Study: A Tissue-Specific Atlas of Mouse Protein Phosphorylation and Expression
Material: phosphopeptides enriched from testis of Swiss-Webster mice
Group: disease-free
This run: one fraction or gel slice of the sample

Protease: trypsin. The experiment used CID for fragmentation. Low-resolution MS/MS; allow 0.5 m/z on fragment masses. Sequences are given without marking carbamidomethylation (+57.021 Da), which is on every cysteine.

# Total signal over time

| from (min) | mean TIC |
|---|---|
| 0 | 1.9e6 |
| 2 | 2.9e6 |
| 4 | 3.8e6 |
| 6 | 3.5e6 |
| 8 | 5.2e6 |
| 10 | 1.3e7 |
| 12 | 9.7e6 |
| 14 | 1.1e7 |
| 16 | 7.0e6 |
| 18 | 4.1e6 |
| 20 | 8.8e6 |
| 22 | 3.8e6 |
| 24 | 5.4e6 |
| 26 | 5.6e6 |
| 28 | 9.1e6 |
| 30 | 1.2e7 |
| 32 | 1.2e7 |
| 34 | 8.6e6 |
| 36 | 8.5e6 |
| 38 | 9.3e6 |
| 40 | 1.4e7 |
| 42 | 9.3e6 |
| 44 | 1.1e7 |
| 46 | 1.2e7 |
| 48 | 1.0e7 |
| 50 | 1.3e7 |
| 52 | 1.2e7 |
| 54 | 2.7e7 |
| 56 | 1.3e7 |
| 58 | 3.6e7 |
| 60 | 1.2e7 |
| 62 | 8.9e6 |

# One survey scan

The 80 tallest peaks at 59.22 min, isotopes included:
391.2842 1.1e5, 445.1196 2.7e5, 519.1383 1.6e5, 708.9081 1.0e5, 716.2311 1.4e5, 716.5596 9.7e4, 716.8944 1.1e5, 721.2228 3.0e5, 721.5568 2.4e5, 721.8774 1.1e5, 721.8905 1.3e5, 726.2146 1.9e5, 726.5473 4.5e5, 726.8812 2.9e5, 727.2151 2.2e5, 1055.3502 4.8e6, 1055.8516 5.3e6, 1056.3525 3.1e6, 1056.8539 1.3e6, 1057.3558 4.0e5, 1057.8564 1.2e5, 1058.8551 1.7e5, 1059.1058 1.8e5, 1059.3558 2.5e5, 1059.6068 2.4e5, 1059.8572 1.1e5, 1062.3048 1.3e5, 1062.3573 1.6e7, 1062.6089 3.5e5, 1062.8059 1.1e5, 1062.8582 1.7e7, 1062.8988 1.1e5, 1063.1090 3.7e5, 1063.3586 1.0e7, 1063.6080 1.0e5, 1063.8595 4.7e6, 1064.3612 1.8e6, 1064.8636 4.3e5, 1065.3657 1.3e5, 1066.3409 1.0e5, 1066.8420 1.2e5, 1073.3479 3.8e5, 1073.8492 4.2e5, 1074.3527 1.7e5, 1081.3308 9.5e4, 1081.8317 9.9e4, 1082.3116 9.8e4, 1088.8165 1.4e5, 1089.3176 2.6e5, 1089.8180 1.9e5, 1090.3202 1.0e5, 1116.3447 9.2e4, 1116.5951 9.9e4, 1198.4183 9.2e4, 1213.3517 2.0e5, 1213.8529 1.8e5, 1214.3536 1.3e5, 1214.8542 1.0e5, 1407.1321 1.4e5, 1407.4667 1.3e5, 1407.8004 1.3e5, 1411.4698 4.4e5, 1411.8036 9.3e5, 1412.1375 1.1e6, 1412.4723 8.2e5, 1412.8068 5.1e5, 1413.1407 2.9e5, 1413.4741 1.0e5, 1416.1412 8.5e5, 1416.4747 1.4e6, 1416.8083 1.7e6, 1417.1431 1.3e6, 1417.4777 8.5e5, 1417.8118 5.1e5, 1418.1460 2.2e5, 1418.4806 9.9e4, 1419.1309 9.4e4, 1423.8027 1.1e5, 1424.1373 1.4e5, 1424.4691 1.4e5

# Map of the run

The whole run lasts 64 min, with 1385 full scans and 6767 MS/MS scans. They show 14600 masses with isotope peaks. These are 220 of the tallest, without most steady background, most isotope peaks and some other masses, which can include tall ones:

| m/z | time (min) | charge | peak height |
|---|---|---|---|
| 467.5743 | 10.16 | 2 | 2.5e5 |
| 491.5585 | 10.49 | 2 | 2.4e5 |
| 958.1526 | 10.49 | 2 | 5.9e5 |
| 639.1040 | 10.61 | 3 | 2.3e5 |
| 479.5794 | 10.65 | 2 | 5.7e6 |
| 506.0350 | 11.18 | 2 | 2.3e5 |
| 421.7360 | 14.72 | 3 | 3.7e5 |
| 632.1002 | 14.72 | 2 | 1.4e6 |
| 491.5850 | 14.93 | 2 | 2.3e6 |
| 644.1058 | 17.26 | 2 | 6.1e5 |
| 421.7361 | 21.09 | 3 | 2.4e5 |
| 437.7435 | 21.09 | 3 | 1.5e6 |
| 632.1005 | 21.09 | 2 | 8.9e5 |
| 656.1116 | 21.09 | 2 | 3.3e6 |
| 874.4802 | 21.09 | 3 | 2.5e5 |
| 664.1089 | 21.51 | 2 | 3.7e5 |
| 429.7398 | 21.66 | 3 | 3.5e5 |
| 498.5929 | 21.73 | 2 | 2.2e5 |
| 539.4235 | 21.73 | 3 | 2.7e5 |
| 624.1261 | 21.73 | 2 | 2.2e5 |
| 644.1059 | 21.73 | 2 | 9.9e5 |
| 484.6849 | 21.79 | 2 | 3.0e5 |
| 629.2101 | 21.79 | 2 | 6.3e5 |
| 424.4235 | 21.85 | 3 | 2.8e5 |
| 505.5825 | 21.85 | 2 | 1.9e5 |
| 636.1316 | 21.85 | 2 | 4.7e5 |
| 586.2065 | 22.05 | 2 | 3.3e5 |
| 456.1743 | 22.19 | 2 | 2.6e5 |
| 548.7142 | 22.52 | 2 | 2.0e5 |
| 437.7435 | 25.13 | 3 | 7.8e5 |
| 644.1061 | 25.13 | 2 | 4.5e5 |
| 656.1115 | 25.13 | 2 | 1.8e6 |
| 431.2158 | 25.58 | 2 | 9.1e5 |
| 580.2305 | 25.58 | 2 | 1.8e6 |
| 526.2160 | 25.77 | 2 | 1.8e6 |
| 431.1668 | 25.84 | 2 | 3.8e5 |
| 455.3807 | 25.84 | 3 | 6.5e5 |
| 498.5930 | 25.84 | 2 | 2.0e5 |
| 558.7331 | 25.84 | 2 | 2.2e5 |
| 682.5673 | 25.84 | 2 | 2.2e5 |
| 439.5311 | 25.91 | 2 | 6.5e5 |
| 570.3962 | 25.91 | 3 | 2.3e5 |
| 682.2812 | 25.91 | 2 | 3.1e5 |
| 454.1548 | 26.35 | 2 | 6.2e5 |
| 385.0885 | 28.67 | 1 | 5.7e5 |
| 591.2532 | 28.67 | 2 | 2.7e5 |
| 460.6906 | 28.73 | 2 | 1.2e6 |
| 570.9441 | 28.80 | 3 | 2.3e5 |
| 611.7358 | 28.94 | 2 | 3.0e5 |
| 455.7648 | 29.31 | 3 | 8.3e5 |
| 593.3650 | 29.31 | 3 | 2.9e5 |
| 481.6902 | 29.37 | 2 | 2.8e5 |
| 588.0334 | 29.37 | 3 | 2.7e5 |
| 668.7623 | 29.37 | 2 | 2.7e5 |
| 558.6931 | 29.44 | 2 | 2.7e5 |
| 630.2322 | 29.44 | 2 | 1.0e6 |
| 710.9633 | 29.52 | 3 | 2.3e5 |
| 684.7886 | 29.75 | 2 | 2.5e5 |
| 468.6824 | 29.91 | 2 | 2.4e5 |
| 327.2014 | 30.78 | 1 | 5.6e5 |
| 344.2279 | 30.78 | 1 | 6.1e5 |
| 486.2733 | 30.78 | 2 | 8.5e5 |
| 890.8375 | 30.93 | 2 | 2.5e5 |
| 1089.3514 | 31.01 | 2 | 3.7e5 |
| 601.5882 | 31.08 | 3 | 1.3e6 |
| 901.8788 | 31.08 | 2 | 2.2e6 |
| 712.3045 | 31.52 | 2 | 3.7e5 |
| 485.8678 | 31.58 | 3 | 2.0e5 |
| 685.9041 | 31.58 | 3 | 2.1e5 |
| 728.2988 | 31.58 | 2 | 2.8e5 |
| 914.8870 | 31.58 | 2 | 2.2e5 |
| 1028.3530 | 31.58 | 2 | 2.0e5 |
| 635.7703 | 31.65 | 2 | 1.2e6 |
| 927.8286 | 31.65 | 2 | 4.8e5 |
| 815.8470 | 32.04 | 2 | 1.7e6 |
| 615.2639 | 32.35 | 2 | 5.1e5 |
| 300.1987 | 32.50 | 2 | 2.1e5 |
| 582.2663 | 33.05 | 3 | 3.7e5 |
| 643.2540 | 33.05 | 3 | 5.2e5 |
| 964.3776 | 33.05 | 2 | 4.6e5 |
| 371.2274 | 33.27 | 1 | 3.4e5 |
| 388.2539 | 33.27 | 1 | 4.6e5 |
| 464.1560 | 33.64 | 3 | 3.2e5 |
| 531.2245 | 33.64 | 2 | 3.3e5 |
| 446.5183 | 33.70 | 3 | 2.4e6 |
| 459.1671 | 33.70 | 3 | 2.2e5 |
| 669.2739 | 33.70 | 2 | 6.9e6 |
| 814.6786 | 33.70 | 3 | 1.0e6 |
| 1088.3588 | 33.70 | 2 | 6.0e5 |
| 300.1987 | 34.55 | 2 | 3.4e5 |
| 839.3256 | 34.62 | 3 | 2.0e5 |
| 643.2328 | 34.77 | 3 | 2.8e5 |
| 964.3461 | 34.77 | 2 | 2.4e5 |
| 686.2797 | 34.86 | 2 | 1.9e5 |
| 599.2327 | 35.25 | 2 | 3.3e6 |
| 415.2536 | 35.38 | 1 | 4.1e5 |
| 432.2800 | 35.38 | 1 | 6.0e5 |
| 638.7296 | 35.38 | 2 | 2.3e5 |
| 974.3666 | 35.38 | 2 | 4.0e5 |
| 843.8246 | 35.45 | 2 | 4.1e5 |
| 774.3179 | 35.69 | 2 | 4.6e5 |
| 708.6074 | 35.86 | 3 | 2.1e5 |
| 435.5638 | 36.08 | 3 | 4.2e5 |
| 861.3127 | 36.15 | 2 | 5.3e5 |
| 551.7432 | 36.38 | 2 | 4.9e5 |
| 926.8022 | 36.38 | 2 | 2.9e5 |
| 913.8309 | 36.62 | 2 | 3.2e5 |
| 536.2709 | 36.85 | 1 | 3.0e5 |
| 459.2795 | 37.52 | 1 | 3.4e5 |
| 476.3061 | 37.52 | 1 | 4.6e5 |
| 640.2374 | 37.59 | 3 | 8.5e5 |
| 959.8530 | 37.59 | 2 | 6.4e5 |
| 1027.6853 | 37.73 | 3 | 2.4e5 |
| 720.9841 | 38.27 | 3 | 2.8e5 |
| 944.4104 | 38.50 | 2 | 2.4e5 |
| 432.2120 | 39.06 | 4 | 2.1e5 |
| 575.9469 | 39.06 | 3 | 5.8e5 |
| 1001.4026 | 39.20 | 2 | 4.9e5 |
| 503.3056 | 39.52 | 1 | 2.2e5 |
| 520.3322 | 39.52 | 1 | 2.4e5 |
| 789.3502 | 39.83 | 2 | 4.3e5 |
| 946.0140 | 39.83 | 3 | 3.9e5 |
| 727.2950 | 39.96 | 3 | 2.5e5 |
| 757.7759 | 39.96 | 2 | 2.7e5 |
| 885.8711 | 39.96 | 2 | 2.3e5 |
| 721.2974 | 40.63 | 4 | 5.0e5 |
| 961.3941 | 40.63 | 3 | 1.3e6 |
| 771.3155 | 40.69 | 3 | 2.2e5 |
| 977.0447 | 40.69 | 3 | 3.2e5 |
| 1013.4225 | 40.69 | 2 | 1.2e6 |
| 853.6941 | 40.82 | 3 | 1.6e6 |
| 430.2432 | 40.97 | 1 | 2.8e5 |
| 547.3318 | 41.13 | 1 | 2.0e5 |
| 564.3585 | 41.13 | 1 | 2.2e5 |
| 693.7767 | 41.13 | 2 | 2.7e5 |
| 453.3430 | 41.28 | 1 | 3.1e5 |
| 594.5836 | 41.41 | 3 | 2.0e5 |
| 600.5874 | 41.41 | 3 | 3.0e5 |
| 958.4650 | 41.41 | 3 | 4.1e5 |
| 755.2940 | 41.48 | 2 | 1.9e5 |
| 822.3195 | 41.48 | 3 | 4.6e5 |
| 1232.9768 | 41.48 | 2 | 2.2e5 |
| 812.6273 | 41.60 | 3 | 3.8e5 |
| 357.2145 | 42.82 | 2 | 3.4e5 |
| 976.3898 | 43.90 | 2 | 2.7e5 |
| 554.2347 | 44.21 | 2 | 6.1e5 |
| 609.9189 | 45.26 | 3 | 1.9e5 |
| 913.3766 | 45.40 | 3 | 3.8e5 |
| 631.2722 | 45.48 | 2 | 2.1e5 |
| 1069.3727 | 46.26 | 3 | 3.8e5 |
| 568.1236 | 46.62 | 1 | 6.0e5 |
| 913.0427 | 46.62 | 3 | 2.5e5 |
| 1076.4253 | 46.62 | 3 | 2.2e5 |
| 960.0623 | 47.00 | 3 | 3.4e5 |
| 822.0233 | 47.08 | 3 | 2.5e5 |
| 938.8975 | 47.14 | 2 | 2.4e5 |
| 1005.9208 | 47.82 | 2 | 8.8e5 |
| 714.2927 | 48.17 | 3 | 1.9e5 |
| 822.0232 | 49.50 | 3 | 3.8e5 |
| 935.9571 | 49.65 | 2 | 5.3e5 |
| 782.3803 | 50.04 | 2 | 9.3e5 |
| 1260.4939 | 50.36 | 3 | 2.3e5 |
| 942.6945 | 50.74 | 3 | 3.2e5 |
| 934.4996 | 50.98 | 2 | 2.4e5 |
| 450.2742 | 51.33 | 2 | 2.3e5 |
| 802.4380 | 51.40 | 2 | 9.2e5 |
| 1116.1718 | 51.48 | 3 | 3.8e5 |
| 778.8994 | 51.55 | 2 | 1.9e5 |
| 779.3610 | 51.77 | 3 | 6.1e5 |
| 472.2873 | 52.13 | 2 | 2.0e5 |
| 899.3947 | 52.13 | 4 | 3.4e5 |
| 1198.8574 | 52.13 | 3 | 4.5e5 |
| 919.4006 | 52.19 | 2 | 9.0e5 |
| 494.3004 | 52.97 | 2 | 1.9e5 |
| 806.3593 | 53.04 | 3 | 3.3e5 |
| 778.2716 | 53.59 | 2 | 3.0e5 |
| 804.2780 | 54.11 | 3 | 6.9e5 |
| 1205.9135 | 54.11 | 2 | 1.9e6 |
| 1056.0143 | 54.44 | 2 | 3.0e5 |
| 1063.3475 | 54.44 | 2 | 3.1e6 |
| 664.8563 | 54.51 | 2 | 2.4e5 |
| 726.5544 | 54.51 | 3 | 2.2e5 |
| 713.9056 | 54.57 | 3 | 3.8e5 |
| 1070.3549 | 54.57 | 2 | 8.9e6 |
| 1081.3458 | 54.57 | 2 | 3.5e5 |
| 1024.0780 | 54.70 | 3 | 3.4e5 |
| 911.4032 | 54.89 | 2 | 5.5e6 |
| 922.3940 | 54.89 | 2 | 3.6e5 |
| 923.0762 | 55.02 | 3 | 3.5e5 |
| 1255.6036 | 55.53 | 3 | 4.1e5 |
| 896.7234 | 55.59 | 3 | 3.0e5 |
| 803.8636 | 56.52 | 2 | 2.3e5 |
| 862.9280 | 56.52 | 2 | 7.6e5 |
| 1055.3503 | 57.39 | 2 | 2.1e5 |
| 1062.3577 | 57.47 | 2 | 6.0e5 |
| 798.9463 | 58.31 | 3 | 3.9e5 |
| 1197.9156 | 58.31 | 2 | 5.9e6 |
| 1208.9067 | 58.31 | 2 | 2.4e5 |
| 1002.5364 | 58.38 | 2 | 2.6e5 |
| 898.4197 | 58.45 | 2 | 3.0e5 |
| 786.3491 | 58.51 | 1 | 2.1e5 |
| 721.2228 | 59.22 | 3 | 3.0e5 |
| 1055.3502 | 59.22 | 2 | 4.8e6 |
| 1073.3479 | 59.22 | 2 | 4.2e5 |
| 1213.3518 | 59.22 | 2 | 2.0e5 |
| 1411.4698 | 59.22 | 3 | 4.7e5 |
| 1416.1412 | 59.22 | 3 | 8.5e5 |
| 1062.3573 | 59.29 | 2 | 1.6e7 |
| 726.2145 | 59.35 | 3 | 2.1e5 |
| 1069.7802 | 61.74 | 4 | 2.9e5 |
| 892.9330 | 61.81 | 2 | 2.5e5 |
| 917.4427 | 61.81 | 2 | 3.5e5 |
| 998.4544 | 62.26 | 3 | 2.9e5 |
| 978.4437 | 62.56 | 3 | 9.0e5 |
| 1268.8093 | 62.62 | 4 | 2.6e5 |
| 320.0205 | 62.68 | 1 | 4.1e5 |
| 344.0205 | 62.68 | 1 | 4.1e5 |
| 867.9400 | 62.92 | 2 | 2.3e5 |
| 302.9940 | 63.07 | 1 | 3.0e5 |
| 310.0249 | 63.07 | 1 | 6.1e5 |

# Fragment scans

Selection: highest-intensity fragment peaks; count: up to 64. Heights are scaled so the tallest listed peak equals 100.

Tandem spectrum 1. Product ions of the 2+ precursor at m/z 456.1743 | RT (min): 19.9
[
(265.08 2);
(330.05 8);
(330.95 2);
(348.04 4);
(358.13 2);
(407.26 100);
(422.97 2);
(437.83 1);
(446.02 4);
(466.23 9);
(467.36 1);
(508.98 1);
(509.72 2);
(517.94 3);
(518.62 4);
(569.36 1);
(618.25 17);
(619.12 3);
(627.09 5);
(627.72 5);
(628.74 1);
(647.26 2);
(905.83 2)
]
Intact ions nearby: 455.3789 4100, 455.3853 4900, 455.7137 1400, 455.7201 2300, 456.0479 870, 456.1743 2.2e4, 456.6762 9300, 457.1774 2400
ID: S(+79.97)PT(+79.97)PPPR
Estimated confidence: fairly confident
Alternatives: none found
Ions assigned: 265.08 -> b2, 348.04 -> b3-H3PO4, 407.26 -> prec-H3PO4++, 446.02 -> b3, 466.23 -> y4, 467.36 -> y4 M+1

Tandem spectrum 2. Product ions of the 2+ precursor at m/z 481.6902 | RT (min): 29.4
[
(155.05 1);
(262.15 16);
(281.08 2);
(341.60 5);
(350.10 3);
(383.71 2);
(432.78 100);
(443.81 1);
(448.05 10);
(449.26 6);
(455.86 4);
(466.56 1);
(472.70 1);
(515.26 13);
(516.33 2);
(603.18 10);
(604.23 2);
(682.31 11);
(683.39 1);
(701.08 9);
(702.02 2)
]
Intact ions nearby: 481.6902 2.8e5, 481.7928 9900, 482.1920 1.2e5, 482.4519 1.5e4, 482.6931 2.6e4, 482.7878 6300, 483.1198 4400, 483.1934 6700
ID: S(+79.97)LS(+79.97)PGVSR
Estimated confidence: fairly confident
Alternatives: none found
Ions assigned: 262.15 -> y2, 281.08 -> b2, 341.60 -> y6++, 350.10 -> b3-H3PO4, 432.78 -> prec-H3PO4++, 448.05 -> b3, 515.26 -> y5, 516.33 -> y5 M+1, 603.18 -> b6-H3PO4, 604.23 -> b6-H3PO4 M+1, 682.31 -> y6, 683.39 -> y6 M+1, 701.08 -> b6, 702.02 -> b6 M+1

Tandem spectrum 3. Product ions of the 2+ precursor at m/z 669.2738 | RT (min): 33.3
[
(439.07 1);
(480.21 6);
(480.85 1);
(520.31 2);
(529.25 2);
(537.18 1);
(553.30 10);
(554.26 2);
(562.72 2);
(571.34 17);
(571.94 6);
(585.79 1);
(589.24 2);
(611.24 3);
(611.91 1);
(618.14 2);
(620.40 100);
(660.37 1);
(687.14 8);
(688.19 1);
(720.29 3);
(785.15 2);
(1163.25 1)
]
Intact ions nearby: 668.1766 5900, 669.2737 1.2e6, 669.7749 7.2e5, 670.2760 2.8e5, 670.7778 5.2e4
ID: S(+79.97)LT(+79.97)RS(+79.97)PPAIR
Estimated confidence: confident
Alternatives: none found
Ions assigned: 480.21 -> y8-H3PO4++, 520.31 -> b4-H3PO4, 529.25 -> y8++, 553.30 -> y5, 554.26 -> y5 M+1, 618.14 -> b4, 620.40 -> prec-H3PO4++, 687.14 -> b5-H3PO4, 688.19 -> b5-H3PO4 M+1, 720.29 -> y6, 785.15 -> b5

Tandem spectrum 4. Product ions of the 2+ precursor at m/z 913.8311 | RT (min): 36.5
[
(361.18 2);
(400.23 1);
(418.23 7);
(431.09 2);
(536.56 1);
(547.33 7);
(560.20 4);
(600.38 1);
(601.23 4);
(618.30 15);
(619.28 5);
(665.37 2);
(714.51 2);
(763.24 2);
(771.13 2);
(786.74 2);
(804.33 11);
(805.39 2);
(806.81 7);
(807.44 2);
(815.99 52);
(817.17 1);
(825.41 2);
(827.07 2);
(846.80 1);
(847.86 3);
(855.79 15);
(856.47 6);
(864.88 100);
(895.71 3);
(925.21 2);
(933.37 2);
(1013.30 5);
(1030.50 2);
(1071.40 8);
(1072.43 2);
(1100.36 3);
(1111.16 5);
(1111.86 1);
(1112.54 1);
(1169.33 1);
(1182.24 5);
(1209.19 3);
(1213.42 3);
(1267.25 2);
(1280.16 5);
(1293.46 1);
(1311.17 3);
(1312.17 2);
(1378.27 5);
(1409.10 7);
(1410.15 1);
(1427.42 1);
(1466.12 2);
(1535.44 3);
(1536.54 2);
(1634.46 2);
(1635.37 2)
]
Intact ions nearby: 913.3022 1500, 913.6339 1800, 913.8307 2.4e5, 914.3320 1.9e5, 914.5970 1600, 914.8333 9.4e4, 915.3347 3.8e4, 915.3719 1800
ID: MGLEES(+79.97)S(+79.97)EGEAEGSVR
Estimated confidence: confident
Alternatives: none found
Ions assigned: 361.18 -> y3, 418.23 -> y4, 547.33 -> y5, 560.20 -> b5, 601.23 -> y6-NH3, 618.30 -> y6, 619.28 -> y6 M+1, 804.33 -> y8, 805.39 -> y8 M+1, 864.88 -> prec-H3PO4++, 925.21 -> b8-H3PO4, 933.37 -> y9, 1100.36 -> y10, 1169.33 -> y11-H3PO4, 1182.24 -> b11-H3PO4, 1209.19 -> b10, 1267.25 -> y11, 1427.42 -> y13-H3PO4, 1535.44 -> b14-H2O, 1536.54 -> b14-H2O M+1, 1634.46 -> b15-H2O, 1635.37 -> b15-H2O M+1

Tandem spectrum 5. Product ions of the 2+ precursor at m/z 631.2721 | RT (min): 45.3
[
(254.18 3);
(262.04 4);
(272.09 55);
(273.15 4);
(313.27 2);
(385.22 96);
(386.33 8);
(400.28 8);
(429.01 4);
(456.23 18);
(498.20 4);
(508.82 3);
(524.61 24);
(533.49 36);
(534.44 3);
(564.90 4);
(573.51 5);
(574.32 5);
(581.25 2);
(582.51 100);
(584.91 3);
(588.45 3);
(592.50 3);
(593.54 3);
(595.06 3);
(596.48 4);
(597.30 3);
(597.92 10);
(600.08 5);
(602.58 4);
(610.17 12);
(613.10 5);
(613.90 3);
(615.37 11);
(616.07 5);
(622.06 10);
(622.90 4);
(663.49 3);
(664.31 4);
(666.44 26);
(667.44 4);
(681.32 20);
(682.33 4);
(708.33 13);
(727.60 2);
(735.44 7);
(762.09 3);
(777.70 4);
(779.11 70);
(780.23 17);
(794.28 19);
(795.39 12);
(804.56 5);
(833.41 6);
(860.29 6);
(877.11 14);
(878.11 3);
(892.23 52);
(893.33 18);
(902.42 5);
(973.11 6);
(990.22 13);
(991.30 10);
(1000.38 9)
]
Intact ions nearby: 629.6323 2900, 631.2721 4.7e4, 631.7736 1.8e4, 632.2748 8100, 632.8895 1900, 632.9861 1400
ID: FNS(+79.97)S(+79.97)PLALPR
Estimated confidence: confident
Alternatives: none found
Ions assigned: 254.18 -> y2-H2O, 262.04 -> b2, 272.09 -> y2, 385.22 -> y3, 386.33 -> y3 M+1, 429.01 -> b3, 456.23 -> y4, 498.20 -> b4-H3PO4, 582.51 -> prec-H3PO4++, 595.06 -> b5-H3PO4, 622.06 -> prec-H2O++, 666.44 -> y6, 667.44 -> y6 M+1, 708.33 -> b6-H3PO4, 735.44 -> y7-H3PO4, 833.41 -> y7, 860.29 -> b7-NH3, 877.11 -> b7, 878.11 -> b7 M+1, 892.23 -> b8-H3PO4, 893.33 -> b8-H3PO4 M+1, 902.42 -> y8-H3PO4, 990.22 -> b8, 991.30 -> b8 M+1, 1000.38 -> y8

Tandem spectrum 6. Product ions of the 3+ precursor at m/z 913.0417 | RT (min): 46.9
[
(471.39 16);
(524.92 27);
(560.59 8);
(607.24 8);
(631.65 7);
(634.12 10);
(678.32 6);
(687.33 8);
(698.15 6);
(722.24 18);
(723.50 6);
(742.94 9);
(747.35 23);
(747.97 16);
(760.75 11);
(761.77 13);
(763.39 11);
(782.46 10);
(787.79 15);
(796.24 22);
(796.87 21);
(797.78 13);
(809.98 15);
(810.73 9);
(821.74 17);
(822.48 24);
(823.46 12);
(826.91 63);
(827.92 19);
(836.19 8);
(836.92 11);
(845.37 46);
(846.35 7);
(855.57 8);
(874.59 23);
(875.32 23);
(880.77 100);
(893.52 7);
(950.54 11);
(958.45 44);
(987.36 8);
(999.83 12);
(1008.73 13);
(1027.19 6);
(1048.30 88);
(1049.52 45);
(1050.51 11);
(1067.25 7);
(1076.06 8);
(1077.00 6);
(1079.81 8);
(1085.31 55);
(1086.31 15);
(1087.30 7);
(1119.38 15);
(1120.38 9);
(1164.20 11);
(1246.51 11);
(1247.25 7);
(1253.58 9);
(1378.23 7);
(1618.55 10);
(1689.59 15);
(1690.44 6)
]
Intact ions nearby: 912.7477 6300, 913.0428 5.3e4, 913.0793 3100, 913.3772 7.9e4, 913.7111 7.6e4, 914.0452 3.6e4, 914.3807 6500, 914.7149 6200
ID: SRS(+79.97)PVDS(+79.97)PVPASMFAPEPSS(+79.97)PGAAR
Estimated confidence: leaning
Alternatives: S(+79.97)RSPVDS(+79.97)PVPASMFAPEPSS(+79.97)PGAAR [doubtful]; SRS(+79.97)PVDS(+79.97)PVPASMFAPEPS(+79.97)SPGAAR [doubtful]
The peaks do not settle the modification site.
Ions assigned for the leading candidate: 524.92 -> y10++, 607.24 -> b5, 634.12 -> y12++, 687.33 -> b13-H3PO4++, 722.24 -> b6, 742.94 -> y14++, 760.75 -> b14-H3PO4++, 796.24 -> b15-H3PO4++, 809.98 -> b14++, 826.91 -> y16++, 836.19 -> b15-H2O++, 845.37 -> b15++, 880.77 -> prec-H3PO4+++, 958.45 -> b17++, 987.36 -> b9-H3PO4, 999.83 -> y19-NH3++ or y19-H2O++, 1008.73 -> y19++, 1048.30 -> y10, 1067.25 -> b9-H2O, 1085.31 -> b9, 1086.31 -> b9 M+1, 1119.38 -> y11, 1120.38 -> y11 M+1, 1164.20 -> y22++, 1246.51 -> b23++, 1247.25 -> y23++, 1618.55 -> b14, 1689.59 -> b15, 1690.44 -> b15 M+1

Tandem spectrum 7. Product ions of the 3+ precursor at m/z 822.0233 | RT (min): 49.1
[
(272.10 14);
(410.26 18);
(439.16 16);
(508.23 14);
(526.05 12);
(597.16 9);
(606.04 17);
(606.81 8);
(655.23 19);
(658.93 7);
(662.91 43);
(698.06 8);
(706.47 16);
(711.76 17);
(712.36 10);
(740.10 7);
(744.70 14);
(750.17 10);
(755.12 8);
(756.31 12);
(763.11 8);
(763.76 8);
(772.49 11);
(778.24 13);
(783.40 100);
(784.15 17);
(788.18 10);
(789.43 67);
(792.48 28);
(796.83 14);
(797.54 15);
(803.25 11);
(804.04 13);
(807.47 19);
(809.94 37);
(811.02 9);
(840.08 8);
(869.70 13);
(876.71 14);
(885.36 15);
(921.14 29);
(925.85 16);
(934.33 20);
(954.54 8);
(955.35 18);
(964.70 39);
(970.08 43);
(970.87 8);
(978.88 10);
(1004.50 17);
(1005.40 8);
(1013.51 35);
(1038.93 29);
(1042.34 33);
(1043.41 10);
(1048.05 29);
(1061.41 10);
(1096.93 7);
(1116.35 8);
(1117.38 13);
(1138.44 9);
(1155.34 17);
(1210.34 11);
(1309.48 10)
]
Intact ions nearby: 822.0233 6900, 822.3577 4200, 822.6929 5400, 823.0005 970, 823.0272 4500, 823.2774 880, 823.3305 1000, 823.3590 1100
ID: GRLT(+79.97)PS(+79.97)PDIIVLSDNEASS(+79.97)PR
Estimated confidence: fairly confident
Alternatives: none found
Ions assigned: 272.10 -> y2, 410.26 -> b4-H3PO4, 439.16 -> y3, 508.23 -> b4, 526.05 -> y4, 597.16 -> y5, 606.04 -> b10++, 655.23 -> b11++, 662.91 -> b12-H3PO4++, 706.47 -> b13-H3PO4++, 711.76 -> b12++, 763.76 -> b14-H3PO4++, 789.43 -> prec-H3PO4+++, 803.25 -> y20+++, 804.04 -> b14-H2O++, 840.08 -> y7, 885.36 -> b16-H3PO4++, 921.14 -> b17-H3PO4++, 934.33 -> b16++, 955.35 -> y8, 964.70 -> b18-H3PO4++, 970.08 -> b17++, 978.88 -> y17++, 1004.50 -> b18-H2O++, 1013.51 -> b18++, 1042.34 -> y9, 1043.41 -> y9 M+1, 1048.05 -> b19-H3PO4++, 1155.34 -> y10 or y20-H3PO4++, 1210.34 -> b10, 1309.48 -> b11

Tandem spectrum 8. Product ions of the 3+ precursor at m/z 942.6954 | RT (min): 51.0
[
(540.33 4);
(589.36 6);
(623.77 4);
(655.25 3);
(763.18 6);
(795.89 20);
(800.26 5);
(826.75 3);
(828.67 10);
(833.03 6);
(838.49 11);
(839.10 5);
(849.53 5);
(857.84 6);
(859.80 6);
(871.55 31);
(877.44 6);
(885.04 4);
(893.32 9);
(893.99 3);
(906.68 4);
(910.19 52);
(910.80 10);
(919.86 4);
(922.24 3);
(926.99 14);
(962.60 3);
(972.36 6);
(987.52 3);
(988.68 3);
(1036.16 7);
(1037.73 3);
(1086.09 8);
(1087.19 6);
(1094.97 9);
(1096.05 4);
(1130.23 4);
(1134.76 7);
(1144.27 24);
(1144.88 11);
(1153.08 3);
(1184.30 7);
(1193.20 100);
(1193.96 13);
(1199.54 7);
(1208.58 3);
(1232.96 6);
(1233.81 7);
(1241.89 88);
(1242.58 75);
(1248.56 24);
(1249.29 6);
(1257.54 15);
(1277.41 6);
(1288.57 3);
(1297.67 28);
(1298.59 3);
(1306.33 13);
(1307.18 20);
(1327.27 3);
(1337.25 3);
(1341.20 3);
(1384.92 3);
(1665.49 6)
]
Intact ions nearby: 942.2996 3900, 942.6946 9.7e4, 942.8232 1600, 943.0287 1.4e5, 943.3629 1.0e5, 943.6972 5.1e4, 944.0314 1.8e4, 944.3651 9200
ID: TLEPVDTEEDS(+79.97)DAS(+79.97)DEDS(+79.97)LHLLR
Estimated confidence: fairly confident
Alternatives: none found
Ions assigned: 589.36 -> y9++, 623.77 -> y10-H3PO4++, 655.25 -> b6, 795.89 -> y20-H3PO4+++ or y19+++, 828.67 -> y20+++, 849.53 -> y13++, 857.84 -> y14-H3PO4++, 871.55 -> y21+++, 910.19 -> prec-H3PO4+++, 1086.09 -> y17++, 1094.97 -> y18-H3PO4++, 1144.27 -> y18++ or y19-H3PO4++, 1144.88 -> b19++, 1193.20 -> y20-H3PO4++ or y19++, 1241.89 -> y20++, 1257.54 -> y21-H3PO4++, 1277.41 -> b22-H3PO4++, 1297.67 -> y21-H2O++, 1306.33 -> y21++

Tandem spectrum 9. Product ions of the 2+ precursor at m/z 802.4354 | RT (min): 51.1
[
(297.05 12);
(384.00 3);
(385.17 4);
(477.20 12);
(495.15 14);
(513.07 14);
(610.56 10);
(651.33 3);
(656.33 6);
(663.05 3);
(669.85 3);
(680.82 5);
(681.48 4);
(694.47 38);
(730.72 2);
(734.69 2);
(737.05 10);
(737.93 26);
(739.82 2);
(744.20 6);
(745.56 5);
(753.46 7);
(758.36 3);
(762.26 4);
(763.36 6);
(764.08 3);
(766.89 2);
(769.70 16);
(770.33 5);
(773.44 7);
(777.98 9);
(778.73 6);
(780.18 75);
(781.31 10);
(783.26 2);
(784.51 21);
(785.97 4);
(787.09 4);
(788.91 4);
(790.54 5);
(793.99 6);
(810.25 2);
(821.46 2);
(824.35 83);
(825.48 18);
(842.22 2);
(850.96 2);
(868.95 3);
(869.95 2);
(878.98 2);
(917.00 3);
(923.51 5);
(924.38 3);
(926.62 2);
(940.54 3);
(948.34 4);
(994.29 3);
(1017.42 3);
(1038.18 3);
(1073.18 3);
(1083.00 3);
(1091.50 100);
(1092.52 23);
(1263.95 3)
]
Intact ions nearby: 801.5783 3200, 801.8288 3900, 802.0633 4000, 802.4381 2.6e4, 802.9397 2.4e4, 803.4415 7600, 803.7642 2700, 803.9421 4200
ID: (+42.01)-SSPAQPAVPAPLADLK
Estimated confidence: confident
Alternatives: none found
Ions assigned: 385.17 -> b4, 495.15 -> b5-H2O, 513.07 -> b5, 610.56 -> y12++, 656.33 -> y6, 663.05 -> b7-H2O, 694.47 -> y14++, 737.93 -> y15++, 762.26 -> b8-H2O, 763.36 -> b8-NH3, 780.18 -> b8, 781.31 -> b8 M+1, 824.35 -> y8, 825.48 -> y8 M+1, 923.51 -> y9, 924.38 -> y9 M+1, 948.34 -> b10, 1017.42 -> a11, 1091.50 -> y11, 1092.52 -> y11 M+1

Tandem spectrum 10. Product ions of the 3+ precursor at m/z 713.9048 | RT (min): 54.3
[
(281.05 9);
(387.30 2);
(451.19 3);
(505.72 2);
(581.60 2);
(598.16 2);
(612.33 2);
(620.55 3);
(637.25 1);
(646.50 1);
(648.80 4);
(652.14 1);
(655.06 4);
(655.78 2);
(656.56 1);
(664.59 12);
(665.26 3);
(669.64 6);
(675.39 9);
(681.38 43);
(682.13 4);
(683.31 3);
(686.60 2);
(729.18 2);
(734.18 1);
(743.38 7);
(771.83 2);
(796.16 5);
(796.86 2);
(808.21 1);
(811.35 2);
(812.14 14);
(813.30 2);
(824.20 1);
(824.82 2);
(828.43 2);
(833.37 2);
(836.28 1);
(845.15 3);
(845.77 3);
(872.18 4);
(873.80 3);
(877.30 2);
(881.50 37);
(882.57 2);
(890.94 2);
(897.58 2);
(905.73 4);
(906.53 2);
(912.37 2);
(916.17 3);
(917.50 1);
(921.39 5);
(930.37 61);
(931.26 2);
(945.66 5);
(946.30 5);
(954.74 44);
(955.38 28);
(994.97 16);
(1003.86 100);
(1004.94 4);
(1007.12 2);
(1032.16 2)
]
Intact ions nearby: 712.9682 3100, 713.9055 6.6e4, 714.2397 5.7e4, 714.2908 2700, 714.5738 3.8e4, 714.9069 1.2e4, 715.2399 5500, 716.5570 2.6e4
ID: KEES(+79.97)EES(+79.97)EDDM(+15.99)GFGLFD
Estimated confidence: confident
Alternatives: none found
Ions assigned: 281.05 -> y2, 451.19 -> y4, 505.72 -> b8-H3PO4++, 612.33 -> b9++, 620.55 -> b10-H3PO4++, 669.64 -> b10++, 681.38 -> prec-H3PO4+++, 743.38 -> b11++, 771.83 -> b12++, 796.16 -> b13-H3PO4++, 812.14 -> b6, 813.30 -> b6 M+1, 824.82 -> b14-H3PO4++, 845.15 -> b13++, 873.80 -> b14++, 881.50 -> b15-H3PO4++, 930.37 -> b15++, 954.74 -> b16-H3PO4++, 994.97 -> b16-H2O++, 1003.86 -> b16++

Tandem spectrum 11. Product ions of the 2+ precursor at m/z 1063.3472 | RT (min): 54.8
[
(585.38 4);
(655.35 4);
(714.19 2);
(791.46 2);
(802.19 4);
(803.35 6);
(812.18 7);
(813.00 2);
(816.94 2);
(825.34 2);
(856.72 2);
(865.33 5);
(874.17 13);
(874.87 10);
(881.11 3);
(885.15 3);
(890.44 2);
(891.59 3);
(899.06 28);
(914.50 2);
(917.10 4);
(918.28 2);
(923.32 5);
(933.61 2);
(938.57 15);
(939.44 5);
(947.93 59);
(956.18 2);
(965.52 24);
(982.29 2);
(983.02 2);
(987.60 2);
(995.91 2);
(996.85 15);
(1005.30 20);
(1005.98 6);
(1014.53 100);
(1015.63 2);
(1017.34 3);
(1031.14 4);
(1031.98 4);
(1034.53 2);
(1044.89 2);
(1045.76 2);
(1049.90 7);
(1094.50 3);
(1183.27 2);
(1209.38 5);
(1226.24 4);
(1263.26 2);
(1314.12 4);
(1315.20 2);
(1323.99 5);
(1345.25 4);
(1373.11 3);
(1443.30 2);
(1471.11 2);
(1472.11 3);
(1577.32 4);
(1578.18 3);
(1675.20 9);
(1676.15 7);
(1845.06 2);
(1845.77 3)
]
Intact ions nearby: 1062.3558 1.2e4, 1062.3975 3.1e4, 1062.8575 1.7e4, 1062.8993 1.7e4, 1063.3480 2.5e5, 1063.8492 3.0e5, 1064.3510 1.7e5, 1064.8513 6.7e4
ID: KEES(+79.97)EES(+79.97)DDDM(+15.99)GFGLFD
Estimated confidence: confident
Alternatives: none found
Ions assigned: 714.19 -> b6-H3PO4, 802.19 -> y7, 812.18 -> b6, 813.00 -> b6 M+1, 874.17 -> b15-H3PO4++, 881.11 -> b7-H3PO4, 899.06 -> y8-H2O, 917.10 -> y8, 918.28 -> y8 M+1, 947.93 -> b16-H3PO4++, 996.85 -> b16++, 1014.53 -> prec-H3PO4++, 1226.24 -> b10-H3PO4, 1314.12 -> y11, 1315.20 -> y11 M+1, 1323.99 -> b10, 1345.25 -> y12-H3PO4, 1373.11 -> b11-H3PO4, 1471.11 -> b11, 1577.32 -> b13-H3PO4, 1578.18 -> b13-H3PO4 M+1, 1675.20 -> b13, 1676.15 -> b13 M+1

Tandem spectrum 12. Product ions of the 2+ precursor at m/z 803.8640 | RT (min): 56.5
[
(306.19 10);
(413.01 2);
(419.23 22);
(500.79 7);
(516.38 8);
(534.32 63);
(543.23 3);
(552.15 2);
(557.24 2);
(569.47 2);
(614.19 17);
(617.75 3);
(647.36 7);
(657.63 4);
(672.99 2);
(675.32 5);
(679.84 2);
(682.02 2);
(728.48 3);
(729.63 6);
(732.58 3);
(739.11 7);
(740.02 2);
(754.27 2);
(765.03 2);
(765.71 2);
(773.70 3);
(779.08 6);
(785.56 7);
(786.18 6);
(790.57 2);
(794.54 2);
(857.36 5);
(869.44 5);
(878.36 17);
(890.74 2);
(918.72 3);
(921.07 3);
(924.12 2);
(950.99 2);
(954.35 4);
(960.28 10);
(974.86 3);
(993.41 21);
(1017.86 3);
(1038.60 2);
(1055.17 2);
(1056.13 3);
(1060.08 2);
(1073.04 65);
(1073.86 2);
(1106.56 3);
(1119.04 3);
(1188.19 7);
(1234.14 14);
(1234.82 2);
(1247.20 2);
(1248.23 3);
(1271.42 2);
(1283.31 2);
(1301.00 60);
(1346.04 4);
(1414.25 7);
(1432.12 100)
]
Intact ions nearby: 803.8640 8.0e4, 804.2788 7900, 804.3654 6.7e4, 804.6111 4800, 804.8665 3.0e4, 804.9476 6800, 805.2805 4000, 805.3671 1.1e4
ID: (+42.01)-SDQQLDCALDLMR
Estimated confidence: confident
Alternatives: none found
Ions assigned: 306.19 -> y2, 419.23 -> y3, 534.32 -> y4, 614.19 -> b5, 617.75 -> y10++, 647.36 -> y5, 878.36 -> y7, 960.28 -> b8, 993.41 -> y8, 1073.04 -> b9, 1073.86 -> b9 M+1, 1106.56 -> y9

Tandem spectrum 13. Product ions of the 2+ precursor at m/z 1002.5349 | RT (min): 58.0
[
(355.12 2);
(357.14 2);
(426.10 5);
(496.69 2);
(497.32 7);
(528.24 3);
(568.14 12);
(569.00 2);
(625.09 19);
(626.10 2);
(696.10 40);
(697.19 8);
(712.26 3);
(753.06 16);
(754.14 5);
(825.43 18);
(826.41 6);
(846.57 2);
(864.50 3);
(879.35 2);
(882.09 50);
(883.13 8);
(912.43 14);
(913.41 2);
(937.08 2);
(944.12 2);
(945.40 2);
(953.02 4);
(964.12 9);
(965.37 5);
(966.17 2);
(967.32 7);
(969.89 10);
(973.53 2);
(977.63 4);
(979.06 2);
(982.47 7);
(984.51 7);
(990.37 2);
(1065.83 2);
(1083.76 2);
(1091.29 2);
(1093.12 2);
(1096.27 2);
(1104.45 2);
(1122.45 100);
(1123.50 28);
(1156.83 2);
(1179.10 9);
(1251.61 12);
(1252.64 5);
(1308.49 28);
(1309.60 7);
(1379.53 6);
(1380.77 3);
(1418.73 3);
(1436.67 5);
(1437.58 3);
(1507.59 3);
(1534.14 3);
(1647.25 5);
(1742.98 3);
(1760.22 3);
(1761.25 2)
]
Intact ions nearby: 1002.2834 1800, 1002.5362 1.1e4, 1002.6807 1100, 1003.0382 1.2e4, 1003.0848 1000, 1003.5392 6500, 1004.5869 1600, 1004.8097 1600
ID: (+42.01)-AAAVAAAGAGEPLSPEELLPK
Estimated confidence: confident
Alternatives: none found
Ions assigned: 357.14 -> y3, 426.10 -> b5, 497.32 -> b6, 568.14 -> b7, 569.00 -> b7 M+1, 625.09 -> b8, 626.10 -> b8 M+1, 696.10 -> b9, 697.19 -> b9 M+1, 753.06 -> b10, 754.14 -> b10 M+1, 825.43 -> y7 or y17++, 882.09 -> b11, 883.13 -> b11 M+1, 912.43 -> y8, 913.41 -> y8 M+1, 1104.45 -> y10-H2O, 1122.45 -> y10, 1123.50 -> y10 M+1, 1251.61 -> y11, 1252.64 -> y11 M+1, 1308.49 -> y12, 1309.60 -> y12 M+1, 1379.53 -> y13, 1418.73 -> y14-H2O, 1436.67 -> y14, 1437.58 -> y14 M+1, 1507.59 -> y15

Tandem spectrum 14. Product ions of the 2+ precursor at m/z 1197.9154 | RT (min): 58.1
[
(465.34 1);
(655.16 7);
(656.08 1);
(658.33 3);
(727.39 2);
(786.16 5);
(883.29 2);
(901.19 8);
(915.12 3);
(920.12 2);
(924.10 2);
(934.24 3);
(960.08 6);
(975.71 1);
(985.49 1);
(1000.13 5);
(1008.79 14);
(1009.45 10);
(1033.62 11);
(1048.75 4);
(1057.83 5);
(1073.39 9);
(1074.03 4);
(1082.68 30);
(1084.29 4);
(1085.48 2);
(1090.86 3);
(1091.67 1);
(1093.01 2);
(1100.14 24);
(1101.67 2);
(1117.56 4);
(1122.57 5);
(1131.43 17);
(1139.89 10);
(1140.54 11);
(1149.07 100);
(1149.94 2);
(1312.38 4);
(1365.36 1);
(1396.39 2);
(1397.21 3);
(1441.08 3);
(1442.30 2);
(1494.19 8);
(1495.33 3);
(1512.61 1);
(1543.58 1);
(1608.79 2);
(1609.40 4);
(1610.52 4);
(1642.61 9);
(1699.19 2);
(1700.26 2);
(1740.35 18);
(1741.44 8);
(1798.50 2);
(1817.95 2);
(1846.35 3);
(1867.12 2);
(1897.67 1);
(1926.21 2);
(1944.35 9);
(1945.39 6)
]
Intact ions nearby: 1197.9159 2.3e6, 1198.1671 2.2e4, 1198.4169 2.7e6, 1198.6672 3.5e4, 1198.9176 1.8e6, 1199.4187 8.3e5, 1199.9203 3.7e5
ID: AEAKEES(+79.97)EES(+79.97)DEDMGFGLFD
Estimated confidence: confident
Alternatives: none found
Ions assigned: 655.16 -> y6, 656.08 -> y6 M+1, 658.33 -> b6, 786.16 -> y7, 901.19 -> y8, 1008.79 -> b18-H3PO4++, 1057.83 -> b18++, 1082.68 -> b19-H3PO4++, 1131.43 -> b19++, 1149.07 -> prec-H3PO4++, 1312.38 -> y11, 1396.39 -> b12-H3PO4, 1494.19 -> b12, 1495.33 -> b12 M+1, 1609.40 -> b13, 1610.52 -> b13 M+1, 1740.35 -> b14, 1741.44 -> b14 M+1, 1846.35 -> b16-H3PO4, 1944.35 -> b16, 1945.39 -> b16 M+1

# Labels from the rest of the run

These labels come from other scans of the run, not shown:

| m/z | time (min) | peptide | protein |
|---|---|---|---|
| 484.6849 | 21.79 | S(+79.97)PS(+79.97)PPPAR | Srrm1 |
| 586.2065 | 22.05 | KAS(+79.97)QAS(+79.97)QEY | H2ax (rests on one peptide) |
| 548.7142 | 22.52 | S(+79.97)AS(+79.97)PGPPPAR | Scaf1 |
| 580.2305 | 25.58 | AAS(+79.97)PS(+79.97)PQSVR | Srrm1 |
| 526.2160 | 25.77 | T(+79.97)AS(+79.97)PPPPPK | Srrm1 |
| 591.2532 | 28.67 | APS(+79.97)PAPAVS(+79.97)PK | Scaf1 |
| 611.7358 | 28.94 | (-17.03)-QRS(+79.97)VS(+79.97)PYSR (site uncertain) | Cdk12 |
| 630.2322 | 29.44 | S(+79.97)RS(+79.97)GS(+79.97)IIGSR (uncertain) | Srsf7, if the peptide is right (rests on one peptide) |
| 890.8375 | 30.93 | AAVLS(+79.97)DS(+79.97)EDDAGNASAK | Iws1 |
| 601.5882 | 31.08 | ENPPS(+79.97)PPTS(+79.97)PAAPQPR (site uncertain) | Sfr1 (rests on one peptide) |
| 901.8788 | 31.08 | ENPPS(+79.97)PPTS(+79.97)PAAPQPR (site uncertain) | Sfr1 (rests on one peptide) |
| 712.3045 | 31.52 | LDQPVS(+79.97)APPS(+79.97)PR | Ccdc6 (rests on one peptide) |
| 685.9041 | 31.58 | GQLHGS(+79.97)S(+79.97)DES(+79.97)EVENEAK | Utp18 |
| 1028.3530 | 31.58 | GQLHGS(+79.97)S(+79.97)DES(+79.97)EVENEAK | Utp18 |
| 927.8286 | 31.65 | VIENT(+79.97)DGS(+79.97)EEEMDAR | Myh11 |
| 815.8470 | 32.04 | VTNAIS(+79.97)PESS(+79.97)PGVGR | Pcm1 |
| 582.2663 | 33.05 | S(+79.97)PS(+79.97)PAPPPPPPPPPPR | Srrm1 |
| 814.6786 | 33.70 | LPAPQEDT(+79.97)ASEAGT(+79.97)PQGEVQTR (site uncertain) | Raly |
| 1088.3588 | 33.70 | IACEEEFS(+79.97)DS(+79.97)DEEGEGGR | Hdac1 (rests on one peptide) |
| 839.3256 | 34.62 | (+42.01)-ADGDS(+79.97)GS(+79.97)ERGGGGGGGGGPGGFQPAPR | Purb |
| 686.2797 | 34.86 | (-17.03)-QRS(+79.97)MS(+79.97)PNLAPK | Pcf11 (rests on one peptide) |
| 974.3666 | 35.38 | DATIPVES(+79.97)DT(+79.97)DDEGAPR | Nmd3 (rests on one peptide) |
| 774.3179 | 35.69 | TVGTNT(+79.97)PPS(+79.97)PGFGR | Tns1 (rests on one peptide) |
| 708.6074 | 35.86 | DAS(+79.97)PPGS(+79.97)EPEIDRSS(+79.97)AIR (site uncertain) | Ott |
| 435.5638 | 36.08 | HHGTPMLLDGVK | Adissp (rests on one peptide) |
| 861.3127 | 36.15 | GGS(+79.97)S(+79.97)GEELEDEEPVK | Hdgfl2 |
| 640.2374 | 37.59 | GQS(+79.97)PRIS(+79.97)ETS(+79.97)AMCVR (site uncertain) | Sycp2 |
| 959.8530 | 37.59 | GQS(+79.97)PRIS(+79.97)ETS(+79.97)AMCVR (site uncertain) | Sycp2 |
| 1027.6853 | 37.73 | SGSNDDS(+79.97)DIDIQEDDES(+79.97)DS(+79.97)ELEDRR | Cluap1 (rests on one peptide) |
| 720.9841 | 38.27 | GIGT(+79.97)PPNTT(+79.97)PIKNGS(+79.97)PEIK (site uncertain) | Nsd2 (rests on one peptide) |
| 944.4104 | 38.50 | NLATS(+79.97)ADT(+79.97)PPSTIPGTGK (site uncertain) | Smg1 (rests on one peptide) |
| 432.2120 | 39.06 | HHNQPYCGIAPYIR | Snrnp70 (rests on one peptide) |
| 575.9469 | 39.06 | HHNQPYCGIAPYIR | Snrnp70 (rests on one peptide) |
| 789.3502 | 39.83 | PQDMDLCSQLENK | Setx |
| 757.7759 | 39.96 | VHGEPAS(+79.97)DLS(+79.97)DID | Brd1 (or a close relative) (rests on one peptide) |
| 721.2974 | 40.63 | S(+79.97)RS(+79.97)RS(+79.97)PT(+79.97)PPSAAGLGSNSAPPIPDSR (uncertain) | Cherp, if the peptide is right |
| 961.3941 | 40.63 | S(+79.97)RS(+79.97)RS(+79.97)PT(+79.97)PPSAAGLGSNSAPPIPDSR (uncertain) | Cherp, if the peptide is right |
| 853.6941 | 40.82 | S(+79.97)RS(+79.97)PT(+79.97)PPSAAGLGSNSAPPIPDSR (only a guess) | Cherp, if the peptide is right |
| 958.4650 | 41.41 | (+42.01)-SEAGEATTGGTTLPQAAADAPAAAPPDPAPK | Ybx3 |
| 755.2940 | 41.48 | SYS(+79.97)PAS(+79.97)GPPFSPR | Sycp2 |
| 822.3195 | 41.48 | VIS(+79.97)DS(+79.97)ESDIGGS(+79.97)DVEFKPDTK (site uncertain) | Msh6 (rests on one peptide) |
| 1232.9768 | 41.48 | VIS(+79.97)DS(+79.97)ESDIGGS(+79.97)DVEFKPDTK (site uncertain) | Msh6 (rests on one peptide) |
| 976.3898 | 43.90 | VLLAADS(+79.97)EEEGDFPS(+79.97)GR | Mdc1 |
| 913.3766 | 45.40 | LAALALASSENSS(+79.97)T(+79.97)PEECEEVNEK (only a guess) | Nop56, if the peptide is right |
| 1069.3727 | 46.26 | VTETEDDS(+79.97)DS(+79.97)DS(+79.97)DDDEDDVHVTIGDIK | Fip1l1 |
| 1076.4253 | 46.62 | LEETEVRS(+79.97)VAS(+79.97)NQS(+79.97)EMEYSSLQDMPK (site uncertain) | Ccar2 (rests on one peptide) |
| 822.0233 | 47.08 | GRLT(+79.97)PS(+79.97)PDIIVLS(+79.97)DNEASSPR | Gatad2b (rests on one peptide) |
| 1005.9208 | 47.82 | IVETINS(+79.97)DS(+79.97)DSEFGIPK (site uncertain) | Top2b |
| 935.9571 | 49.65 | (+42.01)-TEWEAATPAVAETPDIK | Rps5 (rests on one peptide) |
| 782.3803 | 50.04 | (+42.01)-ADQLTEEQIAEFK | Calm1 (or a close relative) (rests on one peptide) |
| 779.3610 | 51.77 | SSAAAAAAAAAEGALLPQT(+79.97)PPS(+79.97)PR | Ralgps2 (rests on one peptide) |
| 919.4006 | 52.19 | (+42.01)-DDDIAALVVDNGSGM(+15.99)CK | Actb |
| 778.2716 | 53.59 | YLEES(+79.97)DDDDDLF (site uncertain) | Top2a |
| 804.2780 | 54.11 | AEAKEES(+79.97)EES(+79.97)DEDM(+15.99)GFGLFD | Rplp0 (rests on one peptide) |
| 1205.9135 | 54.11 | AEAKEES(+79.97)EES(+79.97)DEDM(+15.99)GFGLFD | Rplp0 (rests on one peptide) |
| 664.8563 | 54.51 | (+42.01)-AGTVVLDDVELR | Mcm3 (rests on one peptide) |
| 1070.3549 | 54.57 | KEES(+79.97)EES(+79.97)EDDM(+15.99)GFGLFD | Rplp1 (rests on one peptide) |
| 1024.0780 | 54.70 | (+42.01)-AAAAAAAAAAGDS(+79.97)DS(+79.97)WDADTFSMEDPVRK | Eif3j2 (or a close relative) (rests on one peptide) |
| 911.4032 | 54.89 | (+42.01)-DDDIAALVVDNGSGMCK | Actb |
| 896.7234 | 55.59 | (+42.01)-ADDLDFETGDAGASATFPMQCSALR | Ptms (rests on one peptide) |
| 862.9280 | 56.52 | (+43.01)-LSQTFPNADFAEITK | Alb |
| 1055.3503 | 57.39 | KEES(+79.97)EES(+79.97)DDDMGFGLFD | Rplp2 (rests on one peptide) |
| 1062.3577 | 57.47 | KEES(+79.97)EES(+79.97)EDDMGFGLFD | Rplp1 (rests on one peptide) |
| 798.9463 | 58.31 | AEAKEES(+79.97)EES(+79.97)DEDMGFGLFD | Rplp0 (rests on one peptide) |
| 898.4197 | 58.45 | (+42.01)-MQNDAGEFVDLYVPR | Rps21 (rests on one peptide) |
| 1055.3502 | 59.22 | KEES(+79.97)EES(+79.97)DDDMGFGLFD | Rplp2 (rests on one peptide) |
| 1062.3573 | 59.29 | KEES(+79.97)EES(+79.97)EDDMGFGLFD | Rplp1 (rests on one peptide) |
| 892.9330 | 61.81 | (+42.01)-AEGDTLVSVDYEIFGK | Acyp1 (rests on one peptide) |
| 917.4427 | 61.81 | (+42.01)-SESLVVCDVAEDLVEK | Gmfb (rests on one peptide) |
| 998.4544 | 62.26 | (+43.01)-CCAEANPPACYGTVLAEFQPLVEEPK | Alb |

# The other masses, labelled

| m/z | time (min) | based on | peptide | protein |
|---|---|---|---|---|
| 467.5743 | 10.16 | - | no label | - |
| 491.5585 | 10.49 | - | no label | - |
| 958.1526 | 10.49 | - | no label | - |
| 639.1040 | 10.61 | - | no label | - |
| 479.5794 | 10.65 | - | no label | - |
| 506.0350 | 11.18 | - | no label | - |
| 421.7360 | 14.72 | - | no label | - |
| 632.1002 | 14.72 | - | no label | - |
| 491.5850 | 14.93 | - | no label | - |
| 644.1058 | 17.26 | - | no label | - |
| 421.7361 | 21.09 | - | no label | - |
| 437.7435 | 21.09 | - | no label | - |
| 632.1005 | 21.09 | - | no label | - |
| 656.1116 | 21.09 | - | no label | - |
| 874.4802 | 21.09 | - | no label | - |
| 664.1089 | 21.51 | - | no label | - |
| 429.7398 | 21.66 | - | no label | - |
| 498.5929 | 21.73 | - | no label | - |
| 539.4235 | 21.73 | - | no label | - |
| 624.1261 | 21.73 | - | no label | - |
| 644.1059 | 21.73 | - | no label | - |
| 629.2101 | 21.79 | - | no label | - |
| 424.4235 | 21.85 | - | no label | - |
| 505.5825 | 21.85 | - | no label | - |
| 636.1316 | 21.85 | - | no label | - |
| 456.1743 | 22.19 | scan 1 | S(+79.97)PT(+79.97)PPPR | Srrm1 |
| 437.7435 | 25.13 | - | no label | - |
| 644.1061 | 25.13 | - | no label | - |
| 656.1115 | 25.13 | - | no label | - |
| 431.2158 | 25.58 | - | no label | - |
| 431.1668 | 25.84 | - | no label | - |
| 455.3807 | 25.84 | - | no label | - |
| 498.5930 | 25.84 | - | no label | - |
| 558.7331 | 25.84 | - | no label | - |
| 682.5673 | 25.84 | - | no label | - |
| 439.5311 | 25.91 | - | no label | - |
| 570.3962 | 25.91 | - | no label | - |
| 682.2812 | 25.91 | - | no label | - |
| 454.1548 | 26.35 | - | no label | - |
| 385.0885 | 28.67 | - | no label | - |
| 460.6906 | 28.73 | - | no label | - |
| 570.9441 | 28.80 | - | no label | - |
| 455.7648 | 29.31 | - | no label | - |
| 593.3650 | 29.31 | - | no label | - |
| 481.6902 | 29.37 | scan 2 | S(+79.97)LS(+79.97)PGVSR | Acin1 |
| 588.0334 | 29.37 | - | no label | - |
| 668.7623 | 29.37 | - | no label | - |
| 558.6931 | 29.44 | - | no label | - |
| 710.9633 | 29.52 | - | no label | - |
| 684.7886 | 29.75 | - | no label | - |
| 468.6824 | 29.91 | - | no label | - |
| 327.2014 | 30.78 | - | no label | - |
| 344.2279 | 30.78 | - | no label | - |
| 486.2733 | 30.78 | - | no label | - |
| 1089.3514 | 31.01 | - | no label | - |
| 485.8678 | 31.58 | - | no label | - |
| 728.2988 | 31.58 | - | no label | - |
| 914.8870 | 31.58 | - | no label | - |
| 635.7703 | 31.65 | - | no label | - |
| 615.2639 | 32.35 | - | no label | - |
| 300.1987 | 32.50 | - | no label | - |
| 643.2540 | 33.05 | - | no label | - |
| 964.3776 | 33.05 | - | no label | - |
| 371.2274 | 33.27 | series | probably an ethoxylated polymer, one of a series with steps of C2H4O | - |
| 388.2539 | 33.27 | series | probably an ethoxylated polymer, one of a series with steps of C2H4O | - |
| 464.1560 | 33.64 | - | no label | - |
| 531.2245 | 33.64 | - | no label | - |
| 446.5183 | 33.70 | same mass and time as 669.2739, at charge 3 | S(+79.97)LT(+79.97)RS(+79.97)PPAIR | Srrm2 |
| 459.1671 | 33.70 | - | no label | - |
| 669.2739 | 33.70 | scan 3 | S(+79.97)LT(+79.97)RS(+79.97)PPAIR | Srrm2 |
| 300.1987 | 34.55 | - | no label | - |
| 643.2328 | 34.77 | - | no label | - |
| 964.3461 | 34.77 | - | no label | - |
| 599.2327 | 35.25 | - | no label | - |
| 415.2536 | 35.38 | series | probably an ethoxylated polymer, one of a series with steps of C2H4O | - |
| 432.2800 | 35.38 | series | probably an ethoxylated polymer, one of a series with steps of C2H4O | - |
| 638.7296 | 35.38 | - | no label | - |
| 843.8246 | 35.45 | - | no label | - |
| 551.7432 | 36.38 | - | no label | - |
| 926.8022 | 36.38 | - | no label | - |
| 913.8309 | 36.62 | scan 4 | MGLEES(+79.97)S(+79.97)EGEAEGSVR | Hirip3 |
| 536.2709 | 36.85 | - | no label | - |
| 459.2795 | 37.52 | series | probably an ethoxylated polymer, one of a series with steps of C2H4O | - |
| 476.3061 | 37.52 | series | probably an ethoxylated polymer, one of a series with steps of C2H4O | - |
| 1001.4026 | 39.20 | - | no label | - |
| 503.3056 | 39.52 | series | probably an ethoxylated polymer, one of a series with steps of C2H4O | - |
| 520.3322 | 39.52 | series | probably an ethoxylated polymer, one of a series with steps of C2H4O | - |
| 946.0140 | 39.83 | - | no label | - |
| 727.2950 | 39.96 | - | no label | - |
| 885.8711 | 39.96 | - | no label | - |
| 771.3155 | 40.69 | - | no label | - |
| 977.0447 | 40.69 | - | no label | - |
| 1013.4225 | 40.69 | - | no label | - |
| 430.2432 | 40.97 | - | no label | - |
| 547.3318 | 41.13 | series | probably an ethoxylated polymer, one of a series with steps of C2H4O | - |
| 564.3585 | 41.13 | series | probably an ethoxylated polymer, one of a series with steps of C2H4O | - |
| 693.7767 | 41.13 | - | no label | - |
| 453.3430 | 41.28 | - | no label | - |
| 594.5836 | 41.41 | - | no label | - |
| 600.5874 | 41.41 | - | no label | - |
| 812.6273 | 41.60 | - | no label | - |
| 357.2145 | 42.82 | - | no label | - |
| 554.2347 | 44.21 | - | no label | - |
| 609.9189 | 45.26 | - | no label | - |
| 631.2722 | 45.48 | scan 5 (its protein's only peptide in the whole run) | FNS(+79.97)S(+79.97)PLALPR | Bend2 (rests on one peptide) |
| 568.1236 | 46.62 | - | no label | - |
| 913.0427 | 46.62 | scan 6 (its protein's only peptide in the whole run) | SRS(+79.97)PVDS(+79.97)PVPASMFAPEPSS(+79.97)PGAAR (site uncertain) | Gtpbp1 (rests on one peptide) |
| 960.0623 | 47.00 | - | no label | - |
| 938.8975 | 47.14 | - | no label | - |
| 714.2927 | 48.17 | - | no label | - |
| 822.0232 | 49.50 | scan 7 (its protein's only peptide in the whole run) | GRLT(+79.97)PS(+79.97)PDIIVLSDNEASS(+79.97)PR | Gatad2b (rests on one peptide) |
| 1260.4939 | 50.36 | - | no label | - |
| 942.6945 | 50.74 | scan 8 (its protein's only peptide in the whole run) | TLEPVDTEEDS(+79.97)DAS(+79.97)DEDS(+79.97)LHLLR | Pwp2 (rests on one peptide) |
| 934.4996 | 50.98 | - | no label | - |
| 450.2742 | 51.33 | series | probably an ethoxylated polymer, one of a series with steps of C2H4O | - |
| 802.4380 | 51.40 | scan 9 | (+42.01)-SSPAQPAVPAPLADLK | Aldh1a1 |
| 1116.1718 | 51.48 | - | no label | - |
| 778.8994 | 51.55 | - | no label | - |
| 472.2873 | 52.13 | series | probably an ethoxylated polymer, one of a series with steps of C2H4O | - |
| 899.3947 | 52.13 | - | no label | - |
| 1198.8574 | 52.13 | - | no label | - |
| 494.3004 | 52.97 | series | probably an ethoxylated polymer, one of a series with steps of C2H4O | - |
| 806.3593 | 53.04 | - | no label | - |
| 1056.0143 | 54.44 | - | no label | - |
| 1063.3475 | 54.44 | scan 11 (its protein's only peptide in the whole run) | KEES(+79.97)EES(+79.97)DDDM(+15.99)GFGLFD | Rplp2 (rests on one peptide) |
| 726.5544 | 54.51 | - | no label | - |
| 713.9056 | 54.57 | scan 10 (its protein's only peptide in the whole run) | KEES(+79.97)EES(+79.97)EDDM(+15.99)GFGLFD | Rplp1 (rests on one peptide) |
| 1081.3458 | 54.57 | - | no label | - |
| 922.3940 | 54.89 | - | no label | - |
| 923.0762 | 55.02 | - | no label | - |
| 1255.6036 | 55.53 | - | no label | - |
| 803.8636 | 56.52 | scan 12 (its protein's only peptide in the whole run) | (+42.01)-SDQQLDCALDLMR | Capzb (rests on one peptide) |
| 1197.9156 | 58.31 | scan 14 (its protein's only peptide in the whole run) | AEAKEES(+79.97)EES(+79.97)DEDMGFGLFD | Rplp0 (rests on one peptide) |
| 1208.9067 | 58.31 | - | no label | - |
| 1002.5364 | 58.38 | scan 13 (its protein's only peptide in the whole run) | (+42.01)-AAAVAAAGAGEPLSPEELLPK | Tomm22 (rests on one peptide) |
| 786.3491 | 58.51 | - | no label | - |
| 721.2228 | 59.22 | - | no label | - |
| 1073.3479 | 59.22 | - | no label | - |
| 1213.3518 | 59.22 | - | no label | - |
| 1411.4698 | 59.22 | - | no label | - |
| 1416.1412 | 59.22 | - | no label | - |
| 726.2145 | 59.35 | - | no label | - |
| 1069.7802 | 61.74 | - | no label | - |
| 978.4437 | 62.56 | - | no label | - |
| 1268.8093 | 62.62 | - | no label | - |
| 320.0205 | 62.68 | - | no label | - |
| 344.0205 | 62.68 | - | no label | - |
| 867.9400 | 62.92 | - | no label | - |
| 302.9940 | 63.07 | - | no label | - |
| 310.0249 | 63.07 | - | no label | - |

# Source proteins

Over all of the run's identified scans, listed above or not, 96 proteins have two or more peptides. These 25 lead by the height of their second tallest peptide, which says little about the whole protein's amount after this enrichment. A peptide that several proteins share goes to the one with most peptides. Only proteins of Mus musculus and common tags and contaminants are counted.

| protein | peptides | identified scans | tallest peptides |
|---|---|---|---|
| Serine/arginine repetitive matrix protein 1 (Srrm1, Q52KI8) | 9 | 25 | 1.8e6 1.8e6 3.7e5 |
| Calcium homeostasis endoplasmic reticulum protein (Cherp, Q8CGZ0) | 2 | 5 | 1.6e6 1.3e6 |
| Serine/arginine repetitive matrix protein 2 (Srrm2, Q8BTI8) | 8 | 18 | 6.9e6 4.1e5 1.4e5 |
| Albumin (Alb, P07724) | 7 | 10 | 7.6e5 2.9e5 8.1e4 |
| Splicing factor, arginine/serine-rich 19 (Scaf1, Q5U4C3) | 5 | 7 | 2.7e5 2.0e5 5.5e4 |
| Synaptonemal complex protein 2 (Sycp2, Q9CUU3) | 4 | 10 | 8.5e5 1.9e5 1.2e5 |
| Y-box-binding protein 3 (Ybx3, Q9JKB3) | 2 | 4 | 4.1e5 1.8e5 |
| Probable helicase senataxin (Setx, A2AKX3) | 3 | 8 | 4.3e5 1.7e5 5800 |
| Cyclin-dependent kinase 12 (Cdk12, Q14AX6) | 2 | 2 | 3.0e5 1.7e5 |
| Ott protein (Ott, Q62012) | 3 | 4 | 2.1e5 1.5e5 2.7e4 |
| Actin, cytoplasmic 1 (Actb, P60710) | 5 | 14 | 5.5e6 1.1e5 4.5e4 |
| Protein IWS1 homolog (Iws1, Q8C1D8) | 2 | 6 | 2.5e5 1.1e5 |
| Protein SON (Son, Q9QX47) | 3 | 3 | 2.3e5 9.4e4 3.3e4 |
| Nucleolar protein 56 (Nop56, Q9D6Z1) | 2 | 4 | 3.8e5 8.9e4 |
| Heterogeneous nuclear ribonucleoprotein K (Hnrnpk, P61979) | 2 | 5 | 1.8e5 8.5e4 |
| Transcription intermediary factor 1-beta (Trim28, Q62318) | 3 | 6 | 1.2e5 8.1e4 0 |
| Pericentriolar material 1 protein (Pcm1, Q9R0L6) | 5 | 11 | 1.7e6 8.0e4 4.6e4 |
| Microfibrillar-associated protein 1A (Mfap1a, C0HKD8) | 2 | 5 | 5.1e5 8.0e4 |
| Sister chromatid cohesion protein PDS5 homolog B (Pds5b, Q4VA53) | 3 | 3 | 1.1e5 7.6e4 0 |
| Survival motor neuron protein (Smn1, P97801) | 2 | 3 | 1.4e5 7.0e4 |
| Glucocorticoid-induced transcript 1 protein (Glcci1, Q8K3I9) | 2 | 7 | 1.1e5 6.9e4 |
| Heat shock cognate 71 kDa protein (Hspa8, P63017) | 3 | 3 | 7.0e4 6.8e4 3.6e4 |
| Transcriptional regulator protein Pur-beta (Purb, O35295) | 2 | 3 | 2.0e5 6.1e4 |
| Ras-related protein Rab-1A (Rab1a, P62821) | 2 | 3 | 1.2e5 5.9e4 |
| Microtubule-associated protein RP/EB family member 1 (Mapre1, Q61166) | 2 | 2 | 6.4e4 5.9e4 |